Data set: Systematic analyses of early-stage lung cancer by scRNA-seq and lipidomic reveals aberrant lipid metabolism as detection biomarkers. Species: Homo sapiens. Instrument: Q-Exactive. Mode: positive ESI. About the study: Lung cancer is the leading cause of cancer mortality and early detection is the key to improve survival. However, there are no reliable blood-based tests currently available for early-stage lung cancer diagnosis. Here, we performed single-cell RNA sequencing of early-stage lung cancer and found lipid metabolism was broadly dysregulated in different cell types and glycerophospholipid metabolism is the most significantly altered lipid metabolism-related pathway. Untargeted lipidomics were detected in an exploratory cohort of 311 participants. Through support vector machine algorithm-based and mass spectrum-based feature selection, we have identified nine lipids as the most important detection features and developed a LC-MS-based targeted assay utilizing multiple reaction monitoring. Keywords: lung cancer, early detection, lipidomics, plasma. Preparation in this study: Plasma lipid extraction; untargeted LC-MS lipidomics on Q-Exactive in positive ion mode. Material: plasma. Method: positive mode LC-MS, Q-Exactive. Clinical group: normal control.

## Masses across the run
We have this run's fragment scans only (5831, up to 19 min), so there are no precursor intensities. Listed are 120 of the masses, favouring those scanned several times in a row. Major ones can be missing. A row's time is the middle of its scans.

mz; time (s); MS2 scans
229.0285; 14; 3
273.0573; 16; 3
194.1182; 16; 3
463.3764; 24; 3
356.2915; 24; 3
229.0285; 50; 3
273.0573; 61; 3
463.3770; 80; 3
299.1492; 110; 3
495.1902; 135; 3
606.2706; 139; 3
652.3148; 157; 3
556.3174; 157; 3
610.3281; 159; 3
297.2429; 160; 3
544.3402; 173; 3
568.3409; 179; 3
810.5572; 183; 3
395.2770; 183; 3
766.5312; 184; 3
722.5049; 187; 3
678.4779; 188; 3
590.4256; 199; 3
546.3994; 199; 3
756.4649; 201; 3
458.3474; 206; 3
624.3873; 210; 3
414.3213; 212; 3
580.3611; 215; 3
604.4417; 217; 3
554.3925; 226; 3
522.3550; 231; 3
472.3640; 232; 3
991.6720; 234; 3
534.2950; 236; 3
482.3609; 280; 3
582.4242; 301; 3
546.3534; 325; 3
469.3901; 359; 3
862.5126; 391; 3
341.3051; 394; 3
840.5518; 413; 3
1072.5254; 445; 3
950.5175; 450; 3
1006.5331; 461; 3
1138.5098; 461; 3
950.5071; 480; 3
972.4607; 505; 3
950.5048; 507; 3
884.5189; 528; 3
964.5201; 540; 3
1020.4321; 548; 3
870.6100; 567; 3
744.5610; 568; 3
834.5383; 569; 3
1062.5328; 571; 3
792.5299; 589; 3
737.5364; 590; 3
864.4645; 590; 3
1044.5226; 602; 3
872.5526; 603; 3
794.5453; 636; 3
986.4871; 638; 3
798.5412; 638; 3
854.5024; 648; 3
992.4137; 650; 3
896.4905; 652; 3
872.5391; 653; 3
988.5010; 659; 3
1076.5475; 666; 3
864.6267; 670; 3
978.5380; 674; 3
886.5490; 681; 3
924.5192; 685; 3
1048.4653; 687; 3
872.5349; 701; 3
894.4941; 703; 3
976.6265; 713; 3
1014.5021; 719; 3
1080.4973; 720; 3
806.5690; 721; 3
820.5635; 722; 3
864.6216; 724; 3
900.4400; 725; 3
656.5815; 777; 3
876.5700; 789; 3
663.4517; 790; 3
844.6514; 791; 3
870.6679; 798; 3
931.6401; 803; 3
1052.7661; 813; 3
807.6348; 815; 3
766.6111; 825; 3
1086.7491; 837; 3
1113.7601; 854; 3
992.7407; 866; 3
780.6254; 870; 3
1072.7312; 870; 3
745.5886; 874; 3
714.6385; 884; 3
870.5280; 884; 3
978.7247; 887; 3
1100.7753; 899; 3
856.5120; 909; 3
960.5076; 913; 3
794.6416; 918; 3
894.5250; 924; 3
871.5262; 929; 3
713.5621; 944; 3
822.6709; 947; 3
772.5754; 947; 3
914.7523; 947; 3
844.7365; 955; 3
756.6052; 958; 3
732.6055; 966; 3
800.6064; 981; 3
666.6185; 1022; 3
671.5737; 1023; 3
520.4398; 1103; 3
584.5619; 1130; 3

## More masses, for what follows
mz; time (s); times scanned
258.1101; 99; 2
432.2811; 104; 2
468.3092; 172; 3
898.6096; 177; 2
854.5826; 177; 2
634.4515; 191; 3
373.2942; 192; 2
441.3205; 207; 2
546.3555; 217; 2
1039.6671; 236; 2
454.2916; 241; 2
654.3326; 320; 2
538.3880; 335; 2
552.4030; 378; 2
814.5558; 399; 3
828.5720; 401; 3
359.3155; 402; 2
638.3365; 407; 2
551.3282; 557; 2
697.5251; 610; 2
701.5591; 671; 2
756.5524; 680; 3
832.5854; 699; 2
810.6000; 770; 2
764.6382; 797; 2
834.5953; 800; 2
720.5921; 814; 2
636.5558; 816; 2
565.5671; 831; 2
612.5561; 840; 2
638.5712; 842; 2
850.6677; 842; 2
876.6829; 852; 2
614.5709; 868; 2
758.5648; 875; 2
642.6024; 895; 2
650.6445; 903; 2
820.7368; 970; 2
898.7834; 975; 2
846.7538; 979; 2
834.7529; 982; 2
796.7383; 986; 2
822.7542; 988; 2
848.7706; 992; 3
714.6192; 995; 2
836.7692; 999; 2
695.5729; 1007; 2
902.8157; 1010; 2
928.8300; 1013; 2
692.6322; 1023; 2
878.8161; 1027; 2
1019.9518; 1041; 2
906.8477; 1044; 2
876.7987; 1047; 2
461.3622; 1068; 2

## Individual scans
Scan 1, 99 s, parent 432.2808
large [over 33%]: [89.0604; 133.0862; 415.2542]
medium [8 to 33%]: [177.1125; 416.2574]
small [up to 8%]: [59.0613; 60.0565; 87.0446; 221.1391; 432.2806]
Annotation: Precursor loses NH3 to 415.2542. Peaks explained: 415.2542 C18H39O10+, 177.1125 C8H17O4+, 133.0862 C6H13O3+, 89.0604 C4H9O2+. [M+NH4]+ of C18H38O10, probably Nonaethylene glycol, OCCOCCOCCOCCOCCOCCOCCOCCOCCO. Likely class: Organooxygen compounds.
Chance of each structure for C18H38O10 [M+NH4]+:
- Nonaethylene glycol, OCCOCCOCCOCCOCCOCCOCCOCCOCCO, p=0.86
- not listed, p=0.14

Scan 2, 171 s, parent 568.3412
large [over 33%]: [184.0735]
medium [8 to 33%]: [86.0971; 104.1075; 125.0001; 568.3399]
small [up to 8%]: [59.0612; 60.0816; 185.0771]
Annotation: Fragment formulas: 125.0001 C2H6O4P+, 104.1075 C5H14NO+, 86.0971 C5H12N+. Lipid: LPC 22:6 (C30H50NO7P, [M+H]+).

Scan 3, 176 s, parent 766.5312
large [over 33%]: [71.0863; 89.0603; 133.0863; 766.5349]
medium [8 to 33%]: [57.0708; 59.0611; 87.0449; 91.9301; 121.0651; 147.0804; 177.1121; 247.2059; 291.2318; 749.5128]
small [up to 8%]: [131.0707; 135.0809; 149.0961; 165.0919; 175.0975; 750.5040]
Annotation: Fragment formulas: 247.2059 C17H27O+, 133.0863 C6H13O3+, 89.0603 C4H9O2+, 71.0863 C5H11+. Tentatively CCCCCCCCCc1ccc(OCCOCCOCCOCCOCCOCCOCCOCCOCCOCCOCCOCCO)cc1 or a related isomer (C39H72O13, [M+NH4]+).
Chance of each structure for C39H72O13 [M+NH4]+:
- CCCCCCCCCc1ccc(OCCOCCOCCOCCOCCOCCOCCOCCOCCOCCOCCOCCO)cc1, p=0.34
- CCCCCCC(C)(C)c1ccc(OCCOCCOCCOCCOCCOCCOCCOCCOCCOCCOCCOCCO)cc1, p=0.10
- CCC(C)CCC(CC)c1ccc(OCCOCCOCCOCCOCCOCCOCCOCCOCCOCCOCCOCCO)cc1, p=0.06
- CCCCC(CCCC)c1ccc(OCCOCCOCCOCCOCCOCCOCCOCCOCCOCCOCCOCCO)cc1, p=0.03
- not listed, p=0.47

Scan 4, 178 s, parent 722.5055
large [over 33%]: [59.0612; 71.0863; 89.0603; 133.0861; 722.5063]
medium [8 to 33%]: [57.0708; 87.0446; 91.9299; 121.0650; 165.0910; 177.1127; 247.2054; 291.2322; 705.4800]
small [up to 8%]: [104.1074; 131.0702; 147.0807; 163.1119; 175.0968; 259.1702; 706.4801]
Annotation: Precursor loses NH3 to 705.4800. Fragment formulas: 133.0861 C6H13O3+, 89.0603 C4H9O2+. Tentatively CCCCCCCCCc1ccc(OCCOCCOCCOCCOCCOCCOCCOCCOCCOCCOCCO)cc1 or a related isomer (C37H68O12, [M+NH4]+).
Chance of each structure for C37H68O12 [M+NH4]+:
- CCCCCCCCCc1ccc(OCCOCCOCCOCCOCCOCCOCCOCCOCCOCCOCCO)cc1, p=0.35
- CCCCCCC(C)(C)c1ccc(OCCOCCOCCOCCOCCOCCOCCOCCOCCOCCOCCO)cc1, p=0.11
- CCC(C)CCC(CC)c1ccc(OCCOCCOCCOCCOCCOCCOCCOCCOCCOCCOCCO)cc1, p=0.07
- not listed, p=0.47

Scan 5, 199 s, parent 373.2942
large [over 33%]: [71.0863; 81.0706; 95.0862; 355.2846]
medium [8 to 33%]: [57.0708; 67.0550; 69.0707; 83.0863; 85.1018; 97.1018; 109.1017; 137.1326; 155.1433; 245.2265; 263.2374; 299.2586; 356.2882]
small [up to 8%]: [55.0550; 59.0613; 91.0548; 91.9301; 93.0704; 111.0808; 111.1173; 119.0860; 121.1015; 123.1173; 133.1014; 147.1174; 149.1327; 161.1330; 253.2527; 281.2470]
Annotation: Fragment formulas: 355.2846 C21H39O4+, 155.1433 C10H19O+, 95.0862 C7H11+, 83.0863 C6H11+, 81.0706 C6H9+, 71.0863 C5H11+. [M+H]+ of MG 18:1;O, C21H40O5.

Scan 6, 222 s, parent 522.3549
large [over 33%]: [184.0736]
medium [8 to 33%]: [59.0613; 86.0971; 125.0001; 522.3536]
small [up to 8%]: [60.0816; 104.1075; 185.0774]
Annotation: Assigned ions: 125.0001 C2H6O4P+, 104.1075 C5H14NO+, 86.0971 C5H12N+. lysophosphatidylcholine; LPC 18:1; C26H52NO7P; [M+H]+.

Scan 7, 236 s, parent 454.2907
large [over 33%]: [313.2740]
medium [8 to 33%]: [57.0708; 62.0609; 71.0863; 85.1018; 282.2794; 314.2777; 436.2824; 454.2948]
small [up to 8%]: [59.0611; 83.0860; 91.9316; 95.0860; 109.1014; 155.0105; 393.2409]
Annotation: Assigned product ions: 436.2824 C21H43NO6P+, 313.2740 C19H37O3+, 71.0863 C5H11+, 62.0609 C2H8NO+. [M+H]+ of LPE 16:0, C21H44NO7P (rule-based lipid annotation).

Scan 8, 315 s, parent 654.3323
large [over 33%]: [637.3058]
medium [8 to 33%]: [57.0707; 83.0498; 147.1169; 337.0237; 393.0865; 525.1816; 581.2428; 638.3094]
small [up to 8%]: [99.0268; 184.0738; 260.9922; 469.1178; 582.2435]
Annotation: Precursor loses NH3 to 637.3058. Assigned ions: 637.3058 C33H51O8P2+, 581.2428 C29H43O8P2+, 393.0865 C15H23O8P2+, 147.1169 C11H15+. Tentatively CC(C)(C)c1ccc(OP2(=O)OCC3(CO2)COP(=O)(Oc2ccc(C(C)(C)C)cc2C(C)(C)C)OC3)c(C(C)(C)C)c1 (C33H50O8P2, [M+NH4]+).
Chance of each structure for C33H50O8P2 [M+NH4]+:
- CC(C)(C)c1ccc(OP2(=O)OCC3(CO2)COP(=O)(Oc2ccc(C(C)(C)C)cc2C(C)(C)C)OC3)c(C(C)(C)C)c1, p=0.62
- not listed, p=0.38

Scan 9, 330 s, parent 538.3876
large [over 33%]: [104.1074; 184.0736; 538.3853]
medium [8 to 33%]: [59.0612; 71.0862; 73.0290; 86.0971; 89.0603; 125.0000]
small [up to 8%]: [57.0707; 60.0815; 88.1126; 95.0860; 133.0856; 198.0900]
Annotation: Fragments: 125.0000 C2H6O4P+, 104.1074 C5H14NO+, 88.1126 C5H14N+, 86.0971 C5H12N+, 73.0290 C3H5O2+, 71.0862 C5H11+. [M+H]+ of LPC 19:0, C27H56NO7P (rule-based lipid annotation).

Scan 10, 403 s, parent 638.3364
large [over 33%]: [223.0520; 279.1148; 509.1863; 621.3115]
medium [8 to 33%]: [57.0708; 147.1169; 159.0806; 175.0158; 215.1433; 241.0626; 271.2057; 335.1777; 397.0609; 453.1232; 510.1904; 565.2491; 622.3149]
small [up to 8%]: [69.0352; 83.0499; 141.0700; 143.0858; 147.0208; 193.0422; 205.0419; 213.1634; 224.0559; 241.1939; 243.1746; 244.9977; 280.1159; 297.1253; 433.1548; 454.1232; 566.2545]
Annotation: Precursor loses NH3 to 621.3115. Assigned ions: 621.3115 C33H51O7P2+, 509.1863 C25H35O7P2+, 453.1232 C21H27O7P2+, 57.0708 C4H9+. Tentatively CC(C)(C)c1ccc(OP2OCC3(CO2)COP(=O)(Oc2ccc(C(C)(C)C)cc2C(C)(C)C)OC3)c(C(C)(C)C)c1 (C33H50O7P2, [M+NH4]+).
Chance of each structure for C33H50O7P2 [M+NH4]+:
- CC(C)(C)c1ccc(OP2OCC3(CO2)COP(=O)(Oc2ccc(C(C)(C)C)cc2C(C)(C)C)OC3)c(C(C)(C)C)c1, p=0.55
- not listed, p=0.45

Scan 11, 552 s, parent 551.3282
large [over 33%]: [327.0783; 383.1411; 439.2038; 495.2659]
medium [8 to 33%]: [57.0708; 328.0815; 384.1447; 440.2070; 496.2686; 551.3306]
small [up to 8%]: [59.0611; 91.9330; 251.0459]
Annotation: Precursor loses C4H8 to 495.2659. Assigned product ions: 495.2659 C30H40O4P+, 439.2038 C26H32O4P+, 383.1411 C22H24O4P+, 327.0783 C18H16O4P+, 57.0708 C4H9+. Tentatively bis(2,4-ditert-butylphenyl) phenyl phosphate, CC(C)(C)c1ccc(OP(=O)(Oc2ccccc2)Oc2ccc(C(C)(C)C)cc2C(C)(C)C)c(C(C)(C)C)c1 (C34H47O4P, [M+H]+). Likely class: Organic phosphoric acids and derivatives.
Chance of each structure for C34H47O4P [M+H]+:
- bis(2,4-ditert-butylphenyl) phenyl phosphate, CC(C)(C)c1ccc(OP(=O)(Oc2ccccc2)Oc2ccc(C(C)(C)C)cc2C(C)(C)C)c(C(C)(C)C)c1, p=0.69
- not listed, p=0.31

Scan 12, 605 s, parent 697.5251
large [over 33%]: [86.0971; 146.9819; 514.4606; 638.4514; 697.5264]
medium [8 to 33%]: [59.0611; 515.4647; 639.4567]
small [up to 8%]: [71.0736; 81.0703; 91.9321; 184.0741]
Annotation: Assigned product ions: 638.4514 C34H66NNaO6P+, 86.0971 C5H12N+, 59.0611 C2H7N2+. [M+Na]+ of SM 32:1;O2, C37H75N2O6P.

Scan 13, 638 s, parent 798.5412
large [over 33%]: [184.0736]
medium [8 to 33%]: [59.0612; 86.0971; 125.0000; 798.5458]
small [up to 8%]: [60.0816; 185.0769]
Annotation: A weak lead: PC 34:1, C42H82NO8P, [M+K]+. This ion alone may not settle the call.

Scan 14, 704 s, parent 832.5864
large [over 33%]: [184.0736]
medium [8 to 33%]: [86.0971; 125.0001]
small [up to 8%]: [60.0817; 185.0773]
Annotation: Assigned ions: 125.0001 C2H6O4P+, 86.0971 C5H12N+. Level 3: PC 40:7 | C48H82NO8P | [M+H]+.

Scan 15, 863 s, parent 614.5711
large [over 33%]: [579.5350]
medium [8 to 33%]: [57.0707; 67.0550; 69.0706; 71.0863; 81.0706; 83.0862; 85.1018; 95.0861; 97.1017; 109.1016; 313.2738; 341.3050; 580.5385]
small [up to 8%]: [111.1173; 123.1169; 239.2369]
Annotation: Fragments: 579.5350 C37H71O4+, 313.2738 C19H37O3+, 71.0863 C5H11+, 57.0707 C4H9+. Lipid: DG 16:0_18:0 (C37H72O5, [M+NH4]+).

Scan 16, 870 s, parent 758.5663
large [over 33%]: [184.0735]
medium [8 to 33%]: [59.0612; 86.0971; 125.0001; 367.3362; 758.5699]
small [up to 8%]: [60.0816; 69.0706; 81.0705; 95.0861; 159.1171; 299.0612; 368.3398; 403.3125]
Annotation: Fragment formulas: 367.3362 C27H43+, 86.0971 C5H12N+. Fragments are those of a phosphatidylcholine. Mass fits PC 34:2, C42H80NO8P, as [M+H]+. Sum composition; the individual chains are not resolved.

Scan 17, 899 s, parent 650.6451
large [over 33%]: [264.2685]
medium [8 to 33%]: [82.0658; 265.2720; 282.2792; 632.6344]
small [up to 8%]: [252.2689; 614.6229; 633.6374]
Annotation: Assigned product ions: 632.6344 C42H82NO2+, 282.2792 C18H36NO+, 264.2685 C18H34N+, 82.0658 C5H8N+. Cer 18:1;O2/24:0, C42H83NO3, [M+H]+; ceramide by its class-specific fragments.

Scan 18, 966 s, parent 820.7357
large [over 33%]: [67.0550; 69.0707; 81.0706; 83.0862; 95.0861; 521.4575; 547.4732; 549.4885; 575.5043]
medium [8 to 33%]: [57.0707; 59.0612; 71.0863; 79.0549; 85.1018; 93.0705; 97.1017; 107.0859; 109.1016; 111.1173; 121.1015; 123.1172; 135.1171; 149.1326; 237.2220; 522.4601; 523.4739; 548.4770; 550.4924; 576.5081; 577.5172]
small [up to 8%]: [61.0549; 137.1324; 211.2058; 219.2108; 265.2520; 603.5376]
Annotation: Assigned ions: 549.4885 C35H65O4+, 521.4575 C33H61O4+. [M+NH4]+ of TG 48:2, C51H94O6 (rule-based lipid annotation).

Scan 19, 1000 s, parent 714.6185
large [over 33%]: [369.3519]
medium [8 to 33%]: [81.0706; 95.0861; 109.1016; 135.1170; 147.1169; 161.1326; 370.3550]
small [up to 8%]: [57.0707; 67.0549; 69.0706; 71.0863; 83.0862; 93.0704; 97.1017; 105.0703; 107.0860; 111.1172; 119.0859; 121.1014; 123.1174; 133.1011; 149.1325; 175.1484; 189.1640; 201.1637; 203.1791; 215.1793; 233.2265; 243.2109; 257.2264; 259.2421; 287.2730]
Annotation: Peaks explained: 369.3519 C27H45+, 161.1326 C12H17+, 147.1169 C11H15+, 109.1016 C8H13+. Level 3: CE 22:6 | C49H76O2 | [M+NH4]+.

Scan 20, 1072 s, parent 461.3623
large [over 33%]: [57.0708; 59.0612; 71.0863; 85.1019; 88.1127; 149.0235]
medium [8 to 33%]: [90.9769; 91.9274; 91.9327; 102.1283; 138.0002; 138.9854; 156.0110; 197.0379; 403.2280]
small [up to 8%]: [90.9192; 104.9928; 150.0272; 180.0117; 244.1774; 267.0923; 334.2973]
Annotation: Tentatively 2-O-(8-methylnonyl) 1-O-undecyl benzene-1,2-dicarboxylate, CCCCCCCCCCCOC(=O)c1ccccc1C(=O)OCCCCCCCC(C)C or a related isomer (C29H48O4, [M+H]+). A better scan would help confirm this.

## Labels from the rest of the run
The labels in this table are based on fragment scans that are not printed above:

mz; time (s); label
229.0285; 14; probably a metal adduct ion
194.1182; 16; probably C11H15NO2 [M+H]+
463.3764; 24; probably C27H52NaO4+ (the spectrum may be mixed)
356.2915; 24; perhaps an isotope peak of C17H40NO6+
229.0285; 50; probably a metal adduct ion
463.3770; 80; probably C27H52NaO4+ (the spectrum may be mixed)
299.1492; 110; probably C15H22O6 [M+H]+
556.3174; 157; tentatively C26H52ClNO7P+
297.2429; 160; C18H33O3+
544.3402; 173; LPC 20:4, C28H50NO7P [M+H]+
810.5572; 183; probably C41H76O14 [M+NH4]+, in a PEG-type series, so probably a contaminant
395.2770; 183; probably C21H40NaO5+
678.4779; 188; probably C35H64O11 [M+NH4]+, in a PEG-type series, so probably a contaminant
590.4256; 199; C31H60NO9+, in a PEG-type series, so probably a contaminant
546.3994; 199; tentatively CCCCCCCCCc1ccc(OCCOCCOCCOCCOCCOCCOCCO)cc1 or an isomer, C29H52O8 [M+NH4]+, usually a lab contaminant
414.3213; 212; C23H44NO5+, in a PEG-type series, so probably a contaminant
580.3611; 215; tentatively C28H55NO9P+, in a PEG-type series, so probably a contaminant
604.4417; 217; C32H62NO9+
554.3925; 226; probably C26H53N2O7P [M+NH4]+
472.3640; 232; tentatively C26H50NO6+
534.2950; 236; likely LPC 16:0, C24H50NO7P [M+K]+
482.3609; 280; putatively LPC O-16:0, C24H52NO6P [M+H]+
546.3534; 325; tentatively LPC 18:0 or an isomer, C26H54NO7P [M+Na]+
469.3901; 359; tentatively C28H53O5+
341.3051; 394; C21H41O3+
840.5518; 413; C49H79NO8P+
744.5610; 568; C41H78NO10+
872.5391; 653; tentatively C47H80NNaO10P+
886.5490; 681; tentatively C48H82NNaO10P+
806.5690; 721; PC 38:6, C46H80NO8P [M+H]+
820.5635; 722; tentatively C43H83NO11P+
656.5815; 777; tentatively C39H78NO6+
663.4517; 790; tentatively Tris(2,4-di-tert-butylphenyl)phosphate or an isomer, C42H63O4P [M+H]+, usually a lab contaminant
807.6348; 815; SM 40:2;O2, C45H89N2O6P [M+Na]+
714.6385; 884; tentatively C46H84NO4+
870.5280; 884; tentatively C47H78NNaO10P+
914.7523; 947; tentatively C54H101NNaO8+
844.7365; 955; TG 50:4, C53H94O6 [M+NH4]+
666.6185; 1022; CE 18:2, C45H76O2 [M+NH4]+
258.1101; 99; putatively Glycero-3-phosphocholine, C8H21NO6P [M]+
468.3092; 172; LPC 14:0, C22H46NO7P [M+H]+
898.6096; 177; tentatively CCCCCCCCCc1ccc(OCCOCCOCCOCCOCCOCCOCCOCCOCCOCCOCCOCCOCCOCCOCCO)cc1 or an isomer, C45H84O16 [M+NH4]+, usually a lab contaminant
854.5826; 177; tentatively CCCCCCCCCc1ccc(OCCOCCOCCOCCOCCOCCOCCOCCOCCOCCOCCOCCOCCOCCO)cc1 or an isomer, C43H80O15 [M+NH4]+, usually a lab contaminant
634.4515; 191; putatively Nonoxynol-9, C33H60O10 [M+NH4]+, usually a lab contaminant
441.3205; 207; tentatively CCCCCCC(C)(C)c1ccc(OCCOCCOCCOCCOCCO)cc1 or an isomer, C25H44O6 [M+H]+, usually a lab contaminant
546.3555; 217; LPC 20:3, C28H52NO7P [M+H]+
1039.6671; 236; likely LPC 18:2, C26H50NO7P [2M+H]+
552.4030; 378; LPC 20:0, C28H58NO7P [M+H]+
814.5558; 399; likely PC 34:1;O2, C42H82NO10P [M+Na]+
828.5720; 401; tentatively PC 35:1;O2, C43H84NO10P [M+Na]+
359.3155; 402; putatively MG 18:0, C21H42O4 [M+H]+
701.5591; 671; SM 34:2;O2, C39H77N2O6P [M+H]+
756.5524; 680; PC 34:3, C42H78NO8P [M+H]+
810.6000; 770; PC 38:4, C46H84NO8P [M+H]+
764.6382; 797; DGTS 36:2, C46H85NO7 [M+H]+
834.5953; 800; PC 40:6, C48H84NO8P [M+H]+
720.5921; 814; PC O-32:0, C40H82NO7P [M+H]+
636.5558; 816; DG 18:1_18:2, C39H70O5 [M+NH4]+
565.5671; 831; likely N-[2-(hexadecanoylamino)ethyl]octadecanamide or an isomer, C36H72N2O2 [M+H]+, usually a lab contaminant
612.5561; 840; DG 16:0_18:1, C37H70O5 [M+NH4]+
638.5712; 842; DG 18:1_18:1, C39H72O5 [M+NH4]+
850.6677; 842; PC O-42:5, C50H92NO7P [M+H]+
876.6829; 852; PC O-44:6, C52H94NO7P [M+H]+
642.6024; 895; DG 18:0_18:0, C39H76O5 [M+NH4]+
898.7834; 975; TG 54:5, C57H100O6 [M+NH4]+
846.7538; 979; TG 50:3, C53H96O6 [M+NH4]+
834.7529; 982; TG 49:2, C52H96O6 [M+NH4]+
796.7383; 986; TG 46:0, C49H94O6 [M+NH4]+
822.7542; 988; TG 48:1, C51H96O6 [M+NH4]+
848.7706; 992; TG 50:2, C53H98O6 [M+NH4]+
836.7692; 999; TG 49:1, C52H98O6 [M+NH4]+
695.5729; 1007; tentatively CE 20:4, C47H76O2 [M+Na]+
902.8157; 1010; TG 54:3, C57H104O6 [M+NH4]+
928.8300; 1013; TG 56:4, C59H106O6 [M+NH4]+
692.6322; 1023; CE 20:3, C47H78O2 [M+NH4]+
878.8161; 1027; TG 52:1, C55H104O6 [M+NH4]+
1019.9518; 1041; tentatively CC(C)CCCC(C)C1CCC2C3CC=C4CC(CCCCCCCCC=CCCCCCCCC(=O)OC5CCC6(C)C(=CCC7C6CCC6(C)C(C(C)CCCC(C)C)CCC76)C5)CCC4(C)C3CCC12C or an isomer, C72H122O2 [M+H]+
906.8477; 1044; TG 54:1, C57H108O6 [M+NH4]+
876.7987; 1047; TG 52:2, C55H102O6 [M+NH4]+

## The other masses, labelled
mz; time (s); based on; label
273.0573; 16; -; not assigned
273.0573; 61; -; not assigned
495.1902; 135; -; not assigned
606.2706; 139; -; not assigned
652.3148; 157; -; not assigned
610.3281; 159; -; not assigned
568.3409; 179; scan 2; LPC 22:6, C30H50NO7P [M+H]+
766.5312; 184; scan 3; tentatively CCCCCCCCCc1ccc(OCCOCCOCCOCCOCCOCCOCCOCCOCCOCCOCCOCCO)cc1 or an isomer, C39H72O13 [M+NH4]+, usually a lab contaminant
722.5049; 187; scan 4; tentatively CCCCCCCCCc1ccc(OCCOCCOCCOCCOCCOCCOCCOCCOCCOCCOCCO)cc1 or an isomer, C37H68O12 [M+NH4]+, usually a lab contaminant
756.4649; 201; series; likely a PEG-type polymer or detergent, one of a series with steps of C2H4O
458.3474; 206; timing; probably [M+NH4]+ of the molecule that gives 441.3205 (tentatively CCCCCCC(C)(C)c1ccc(OCCOCCOCCOCCOCCO)cc1 or an isomer), usually a lab contaminant
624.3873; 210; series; likely a PEG-type polymer or detergent, one of a series with steps of C2H4O
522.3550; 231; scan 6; LPC 18:1, C26H52NO7P [M+H]+
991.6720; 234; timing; probably [2M+H]+ of the molecule that gives 534.2950 (likely LPC 16:0)
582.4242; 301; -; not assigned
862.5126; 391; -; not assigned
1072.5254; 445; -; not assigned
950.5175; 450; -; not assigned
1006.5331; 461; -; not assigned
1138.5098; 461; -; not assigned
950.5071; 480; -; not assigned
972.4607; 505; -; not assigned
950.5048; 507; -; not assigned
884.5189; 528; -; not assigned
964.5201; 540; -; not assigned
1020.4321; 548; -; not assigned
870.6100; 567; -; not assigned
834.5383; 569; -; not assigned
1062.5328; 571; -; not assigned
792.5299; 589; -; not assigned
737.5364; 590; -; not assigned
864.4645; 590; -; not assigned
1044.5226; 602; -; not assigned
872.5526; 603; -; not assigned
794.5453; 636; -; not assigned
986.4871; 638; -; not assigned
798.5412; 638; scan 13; tentatively PC 34:1, C42H82NO8P [M+K]+
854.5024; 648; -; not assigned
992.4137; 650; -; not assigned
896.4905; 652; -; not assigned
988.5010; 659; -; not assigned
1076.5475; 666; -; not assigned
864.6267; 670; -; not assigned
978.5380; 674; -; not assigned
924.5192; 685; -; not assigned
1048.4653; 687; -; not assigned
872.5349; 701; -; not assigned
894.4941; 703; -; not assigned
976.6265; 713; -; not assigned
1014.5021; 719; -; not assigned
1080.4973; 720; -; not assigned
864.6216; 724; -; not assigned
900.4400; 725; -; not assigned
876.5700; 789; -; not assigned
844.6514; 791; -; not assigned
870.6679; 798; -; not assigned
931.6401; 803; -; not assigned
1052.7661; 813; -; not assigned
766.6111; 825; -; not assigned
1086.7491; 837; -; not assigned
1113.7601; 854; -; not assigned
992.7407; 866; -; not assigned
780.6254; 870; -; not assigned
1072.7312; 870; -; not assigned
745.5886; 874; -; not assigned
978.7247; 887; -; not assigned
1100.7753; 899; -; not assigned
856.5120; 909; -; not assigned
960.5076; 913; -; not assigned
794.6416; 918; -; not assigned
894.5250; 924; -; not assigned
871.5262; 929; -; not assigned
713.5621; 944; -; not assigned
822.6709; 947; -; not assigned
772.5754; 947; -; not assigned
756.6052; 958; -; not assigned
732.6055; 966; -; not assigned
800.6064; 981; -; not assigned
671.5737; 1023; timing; probably [M+Na]+ of the molecule that gives 666.6185 (CE 18:2)
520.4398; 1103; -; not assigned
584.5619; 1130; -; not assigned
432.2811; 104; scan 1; likely Nonaethylene glycol, C18H38O10 [M+NH4]+, usually a lab contaminant
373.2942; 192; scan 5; MG 18:1;O, C21H40O5 [M+H]+
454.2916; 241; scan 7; LPE 16:0, C21H44NO7P [M+H]+
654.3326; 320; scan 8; tentatively CC(C)(C)c1ccc(OP2(=O)OCC3(CO2)COP(=O)(Oc2ccc(C(C)(C)C)cc2C(C)(C)C)OC3)c(C(C)(C)C)c1, C33H50O8P2 [M+NH4]+, usually a lab contaminant
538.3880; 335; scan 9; LPC 19:0, C27H56NO7P [M+H]+
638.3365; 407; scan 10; tentatively CC(C)(C)c1ccc(OP2OCC3(CO2)COP(=O)(Oc2ccc(C(C)(C)C)cc2C(C)(C)C)OC3)c(C(C)(C)C)c1, C33H50O7P2 [M+NH4]+, usually a lab contaminant
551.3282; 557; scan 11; tentatively bis(2,4-ditert-butylphenyl) phenyl phosphate, C34H47O4P [M+H]+, usually a lab contaminant
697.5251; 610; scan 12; SM 32:1;O2, C37H75N2O6P [M+Na]+
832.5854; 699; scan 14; PC 40:7, C48H82NO8P [M+H]+
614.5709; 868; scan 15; DG 16:0_18:0, C37H72O5 [M+NH4]+
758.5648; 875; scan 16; PC 34:2, C42H80NO8P [M+H]+
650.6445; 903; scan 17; Cer 18:1;O2/24:0, C42H83NO3 [M+H]+
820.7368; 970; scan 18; TG 48:2, C51H94O6 [M+NH4]+
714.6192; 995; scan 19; CE 22:6, C49H76O2 [M+NH4]+
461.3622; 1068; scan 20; tentatively 2-O-(8-methylnonyl) 1-O-undecyl benzene-1,2-dicarboxylate or an isomer, C29H48O4 [M+H]+, usually a lab contaminant

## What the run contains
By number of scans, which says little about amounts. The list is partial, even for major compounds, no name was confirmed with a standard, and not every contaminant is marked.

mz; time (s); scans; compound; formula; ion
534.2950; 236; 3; likely LPC 16:0; C24H50NO7P; [M+K]+
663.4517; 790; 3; tentatively Tris(2,4-di-tert-butylphenyl)phosphate or an isomer, usually a lab contaminant; C42H63O4P; [M+H]+
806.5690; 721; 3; PC 38:6; C46H80NO8P; [M+H]+
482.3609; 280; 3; putatively LPC O-16:0; C24H52NO6P; [M+H]+
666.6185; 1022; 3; CE 18:2; C45H76O2; [M+NH4]+
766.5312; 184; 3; tentatively CCCCCCCCCc1ccc(OCCOCCOCCOCCOCCOCCOCCOCCOCCOCCOCCOCCO)cc1 or an isomer, usually a lab contaminant; C39H72O13; [M+NH4]+
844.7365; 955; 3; TG 50:4; C53H94O6; [M+NH4]+
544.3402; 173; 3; LPC 20:4; C28H50NO7P; [M+H]+
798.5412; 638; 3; tentatively PC 34:1; C42H82NO8P; [M+K]+
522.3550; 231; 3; LPC 18:1; C26H52NO7P; [M+H]+
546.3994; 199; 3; tentatively CCCCCCCCCc1ccc(OCCOCCOCCOCCOCCOCCOCCO)cc1 or an isomer, usually a lab contaminant; C29H52O8; [M+NH4]+
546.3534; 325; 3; tentatively LPC 18:0 or an isomer; C26H54NO7P; [M+Na]+
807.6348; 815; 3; SM 40:2;O2; C45H89N2O6P; [M+Na]+
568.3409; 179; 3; LPC 22:6; C30H50NO7P; [M+H]+
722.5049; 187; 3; tentatively CCCCCCCCCc1ccc(OCCOCCOCCOCCOCCOCCOCCOCCOCCOCCOCCO)cc1 or an isomer, usually a lab contaminant; C37H68O12; [M+NH4]+
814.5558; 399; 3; likely PC 34:1;O2; C42H82NO10P; [M+Na]+
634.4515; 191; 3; putatively Nonoxynol-9, usually a lab contaminant; C33H60O10; [M+NH4]+
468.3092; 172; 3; LPC 14:0; C22H46NO7P; [M+H]+
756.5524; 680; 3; PC 34:3; C42H78NO8P; [M+H]+
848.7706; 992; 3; TG 50:2; C53H98O6; [M+NH4]+
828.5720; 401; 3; tentatively PC 35:1;O2; C43H84NO10P; [M+Na]+
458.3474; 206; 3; tentatively CCCCCCC(C)(C)c1ccc(OCCOCCOCCOCCOCCO)cc1 or an isomer, usually a lab contaminant; C25H44O6; probably [M+NH4]+
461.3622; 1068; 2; tentatively 2-O-(8-methylnonyl) 1-O-undecyl benzene-1,2-dicarboxylate or an isomer, usually a lab contaminant; C29H48O4; [M+H]+
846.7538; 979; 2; TG 50:3; C53H96O6; [M+NH4]+
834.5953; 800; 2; PC 40:6; C48H84NO8P; [M+H]+
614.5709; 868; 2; DG 16:0_18:0; C37H72O5; [M+NH4]+
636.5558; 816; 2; DG 18:1_18:2; C39H70O5; [M+NH4]+
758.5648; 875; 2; PC 34:2; C42H80NO8P; [M+H]+
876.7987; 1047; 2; TG 52:2; C55H102O6; [M+NH4]+
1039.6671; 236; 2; likely LPC 18:2; C26H50NO7P; [2M+H]+
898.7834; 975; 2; TG 54:5; C57H100O6; [M+NH4]+
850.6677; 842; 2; PC O-42:5; C50H92NO7P; [M+H]+
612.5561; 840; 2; DG 16:0_18:1; C37H70O5; [M+NH4]+
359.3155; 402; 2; putatively MG 18:0; C21H42O4; [M+H]+
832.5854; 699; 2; PC 40:7; C48H82NO8P; [M+H]+
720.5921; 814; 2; PC O-32:0; C40H82NO7P; [M+H]+
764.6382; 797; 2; DGTS 36:2; C46H85NO7; [M+H]+
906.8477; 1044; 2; TG 54:1; C57H108O6; [M+NH4]+
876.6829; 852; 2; PC O-44:6; C52H94NO7P; [M+H]+
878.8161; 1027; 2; TG 52:1; C55H104O6; [M+NH4]+
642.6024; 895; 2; DG 18:0_18:0; C39H76O5; [M+NH4]+
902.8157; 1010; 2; TG 54:3; C57H104O6; [M+NH4]+
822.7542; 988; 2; TG 48:1; C51H96O6; [M+NH4]+
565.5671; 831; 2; likely N-[2-(hexadecanoylamino)ethyl]octadecanamide or an isomer, usually a lab contaminant; C36H72N2O2; [M+H]+
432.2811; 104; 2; likely Nonaethylene glycol, usually a lab contaminant; C18H38O10; [M+NH4]+
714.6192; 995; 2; CE 22:6; C49H76O2; [M+NH4]+
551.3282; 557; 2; tentatively bis(2,4-ditert-butylphenyl) phenyl phosphate, usually a lab contaminant; C34H47O4P; [M+H]+
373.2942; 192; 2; MG 18:1;O; C21H40O5; [M+H]+
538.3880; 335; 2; LPC 19:0; C27H56NO7P; [M+H]+
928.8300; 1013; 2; TG 56:4; C59H106O6; [M+NH4]+
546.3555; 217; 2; LPC 20:3; C28H52NO7P; [M+H]+
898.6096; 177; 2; tentatively CCCCCCCCCc1ccc(OCCOCCOCCOCCOCCOCCOCCOCCOCCOCCOCCOCCOCCOCCOCCO)cc1 or an isomer, usually a lab contaminant; C45H84O16; [M+NH4]+
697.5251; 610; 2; SM 32:1;O2; C37H75N2O6P; [M+Na]+
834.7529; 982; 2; TG 49:2; C52H96O6; [M+NH4]+
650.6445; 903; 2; Cer 18:1;O2/24:0; C42H83NO3; [M+H]+
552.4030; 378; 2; LPC 20:0; C28H58NO7P; [M+H]+
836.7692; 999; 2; TG 49:1; C52H98O6; [M+NH4]+
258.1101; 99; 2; putatively Glycero-3-phosphocholine; C8H21NO6P; [M]+
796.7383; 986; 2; TG 46:0; C49H94O6; [M+NH4]+
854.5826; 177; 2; tentatively CCCCCCCCCc1ccc(OCCOCCOCCOCCOCCOCCOCCOCCOCCOCCOCCOCCOCCOCCO)cc1 or an isomer, usually a lab contaminant; C43H80O15; [M+NH4]+
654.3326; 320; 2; tentatively CC(C)(C)c1ccc(OP2(=O)OCC3(CO2)COP(=O)(Oc2ccc(C(C)(C)C)cc2C(C)(C)C)OC3)c(C(C)(C)C)c1, usually a lab contaminant; C33H50O8P2; [M+NH4]+
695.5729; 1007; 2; tentatively CE 20:4; C47H76O2; [M+Na]+
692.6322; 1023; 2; CE 20:3; C47H78O2; [M+NH4]+
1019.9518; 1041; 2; tentatively CC(C)CCCC(C)C1CCC2C3CC=C4CC(CCCCCCCCC=CCCCCCCCC(=O)OC5CCC6(C)C(=CCC7C6CCC6(C)C(C(C)CCCC(C)C)CCC76)C5)CCC4(C)C3CCC12C or an isomer; C72H122O2; [M+H]+
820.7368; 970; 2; TG 48:2; C51H94O6; [M+NH4]+
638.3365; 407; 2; tentatively CC(C)(C)c1ccc(OP2OCC3(CO2)COP(=O)(Oc2ccc(C(C)(C)C)cc2C(C)(C)C)OC3)c(C(C)(C)C)c1, usually a lab contaminant; C33H50O7P2; [M+NH4]+
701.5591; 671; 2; SM 34:2;O2; C39H77N2O6P; [M+H]+
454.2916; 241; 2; LPE 16:0; C21H44NO7P; [M+H]+
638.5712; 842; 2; DG 18:1_18:1; C39H72O5; [M+NH4]+
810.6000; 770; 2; PC 38:4; C46H84NO8P; [M+H]+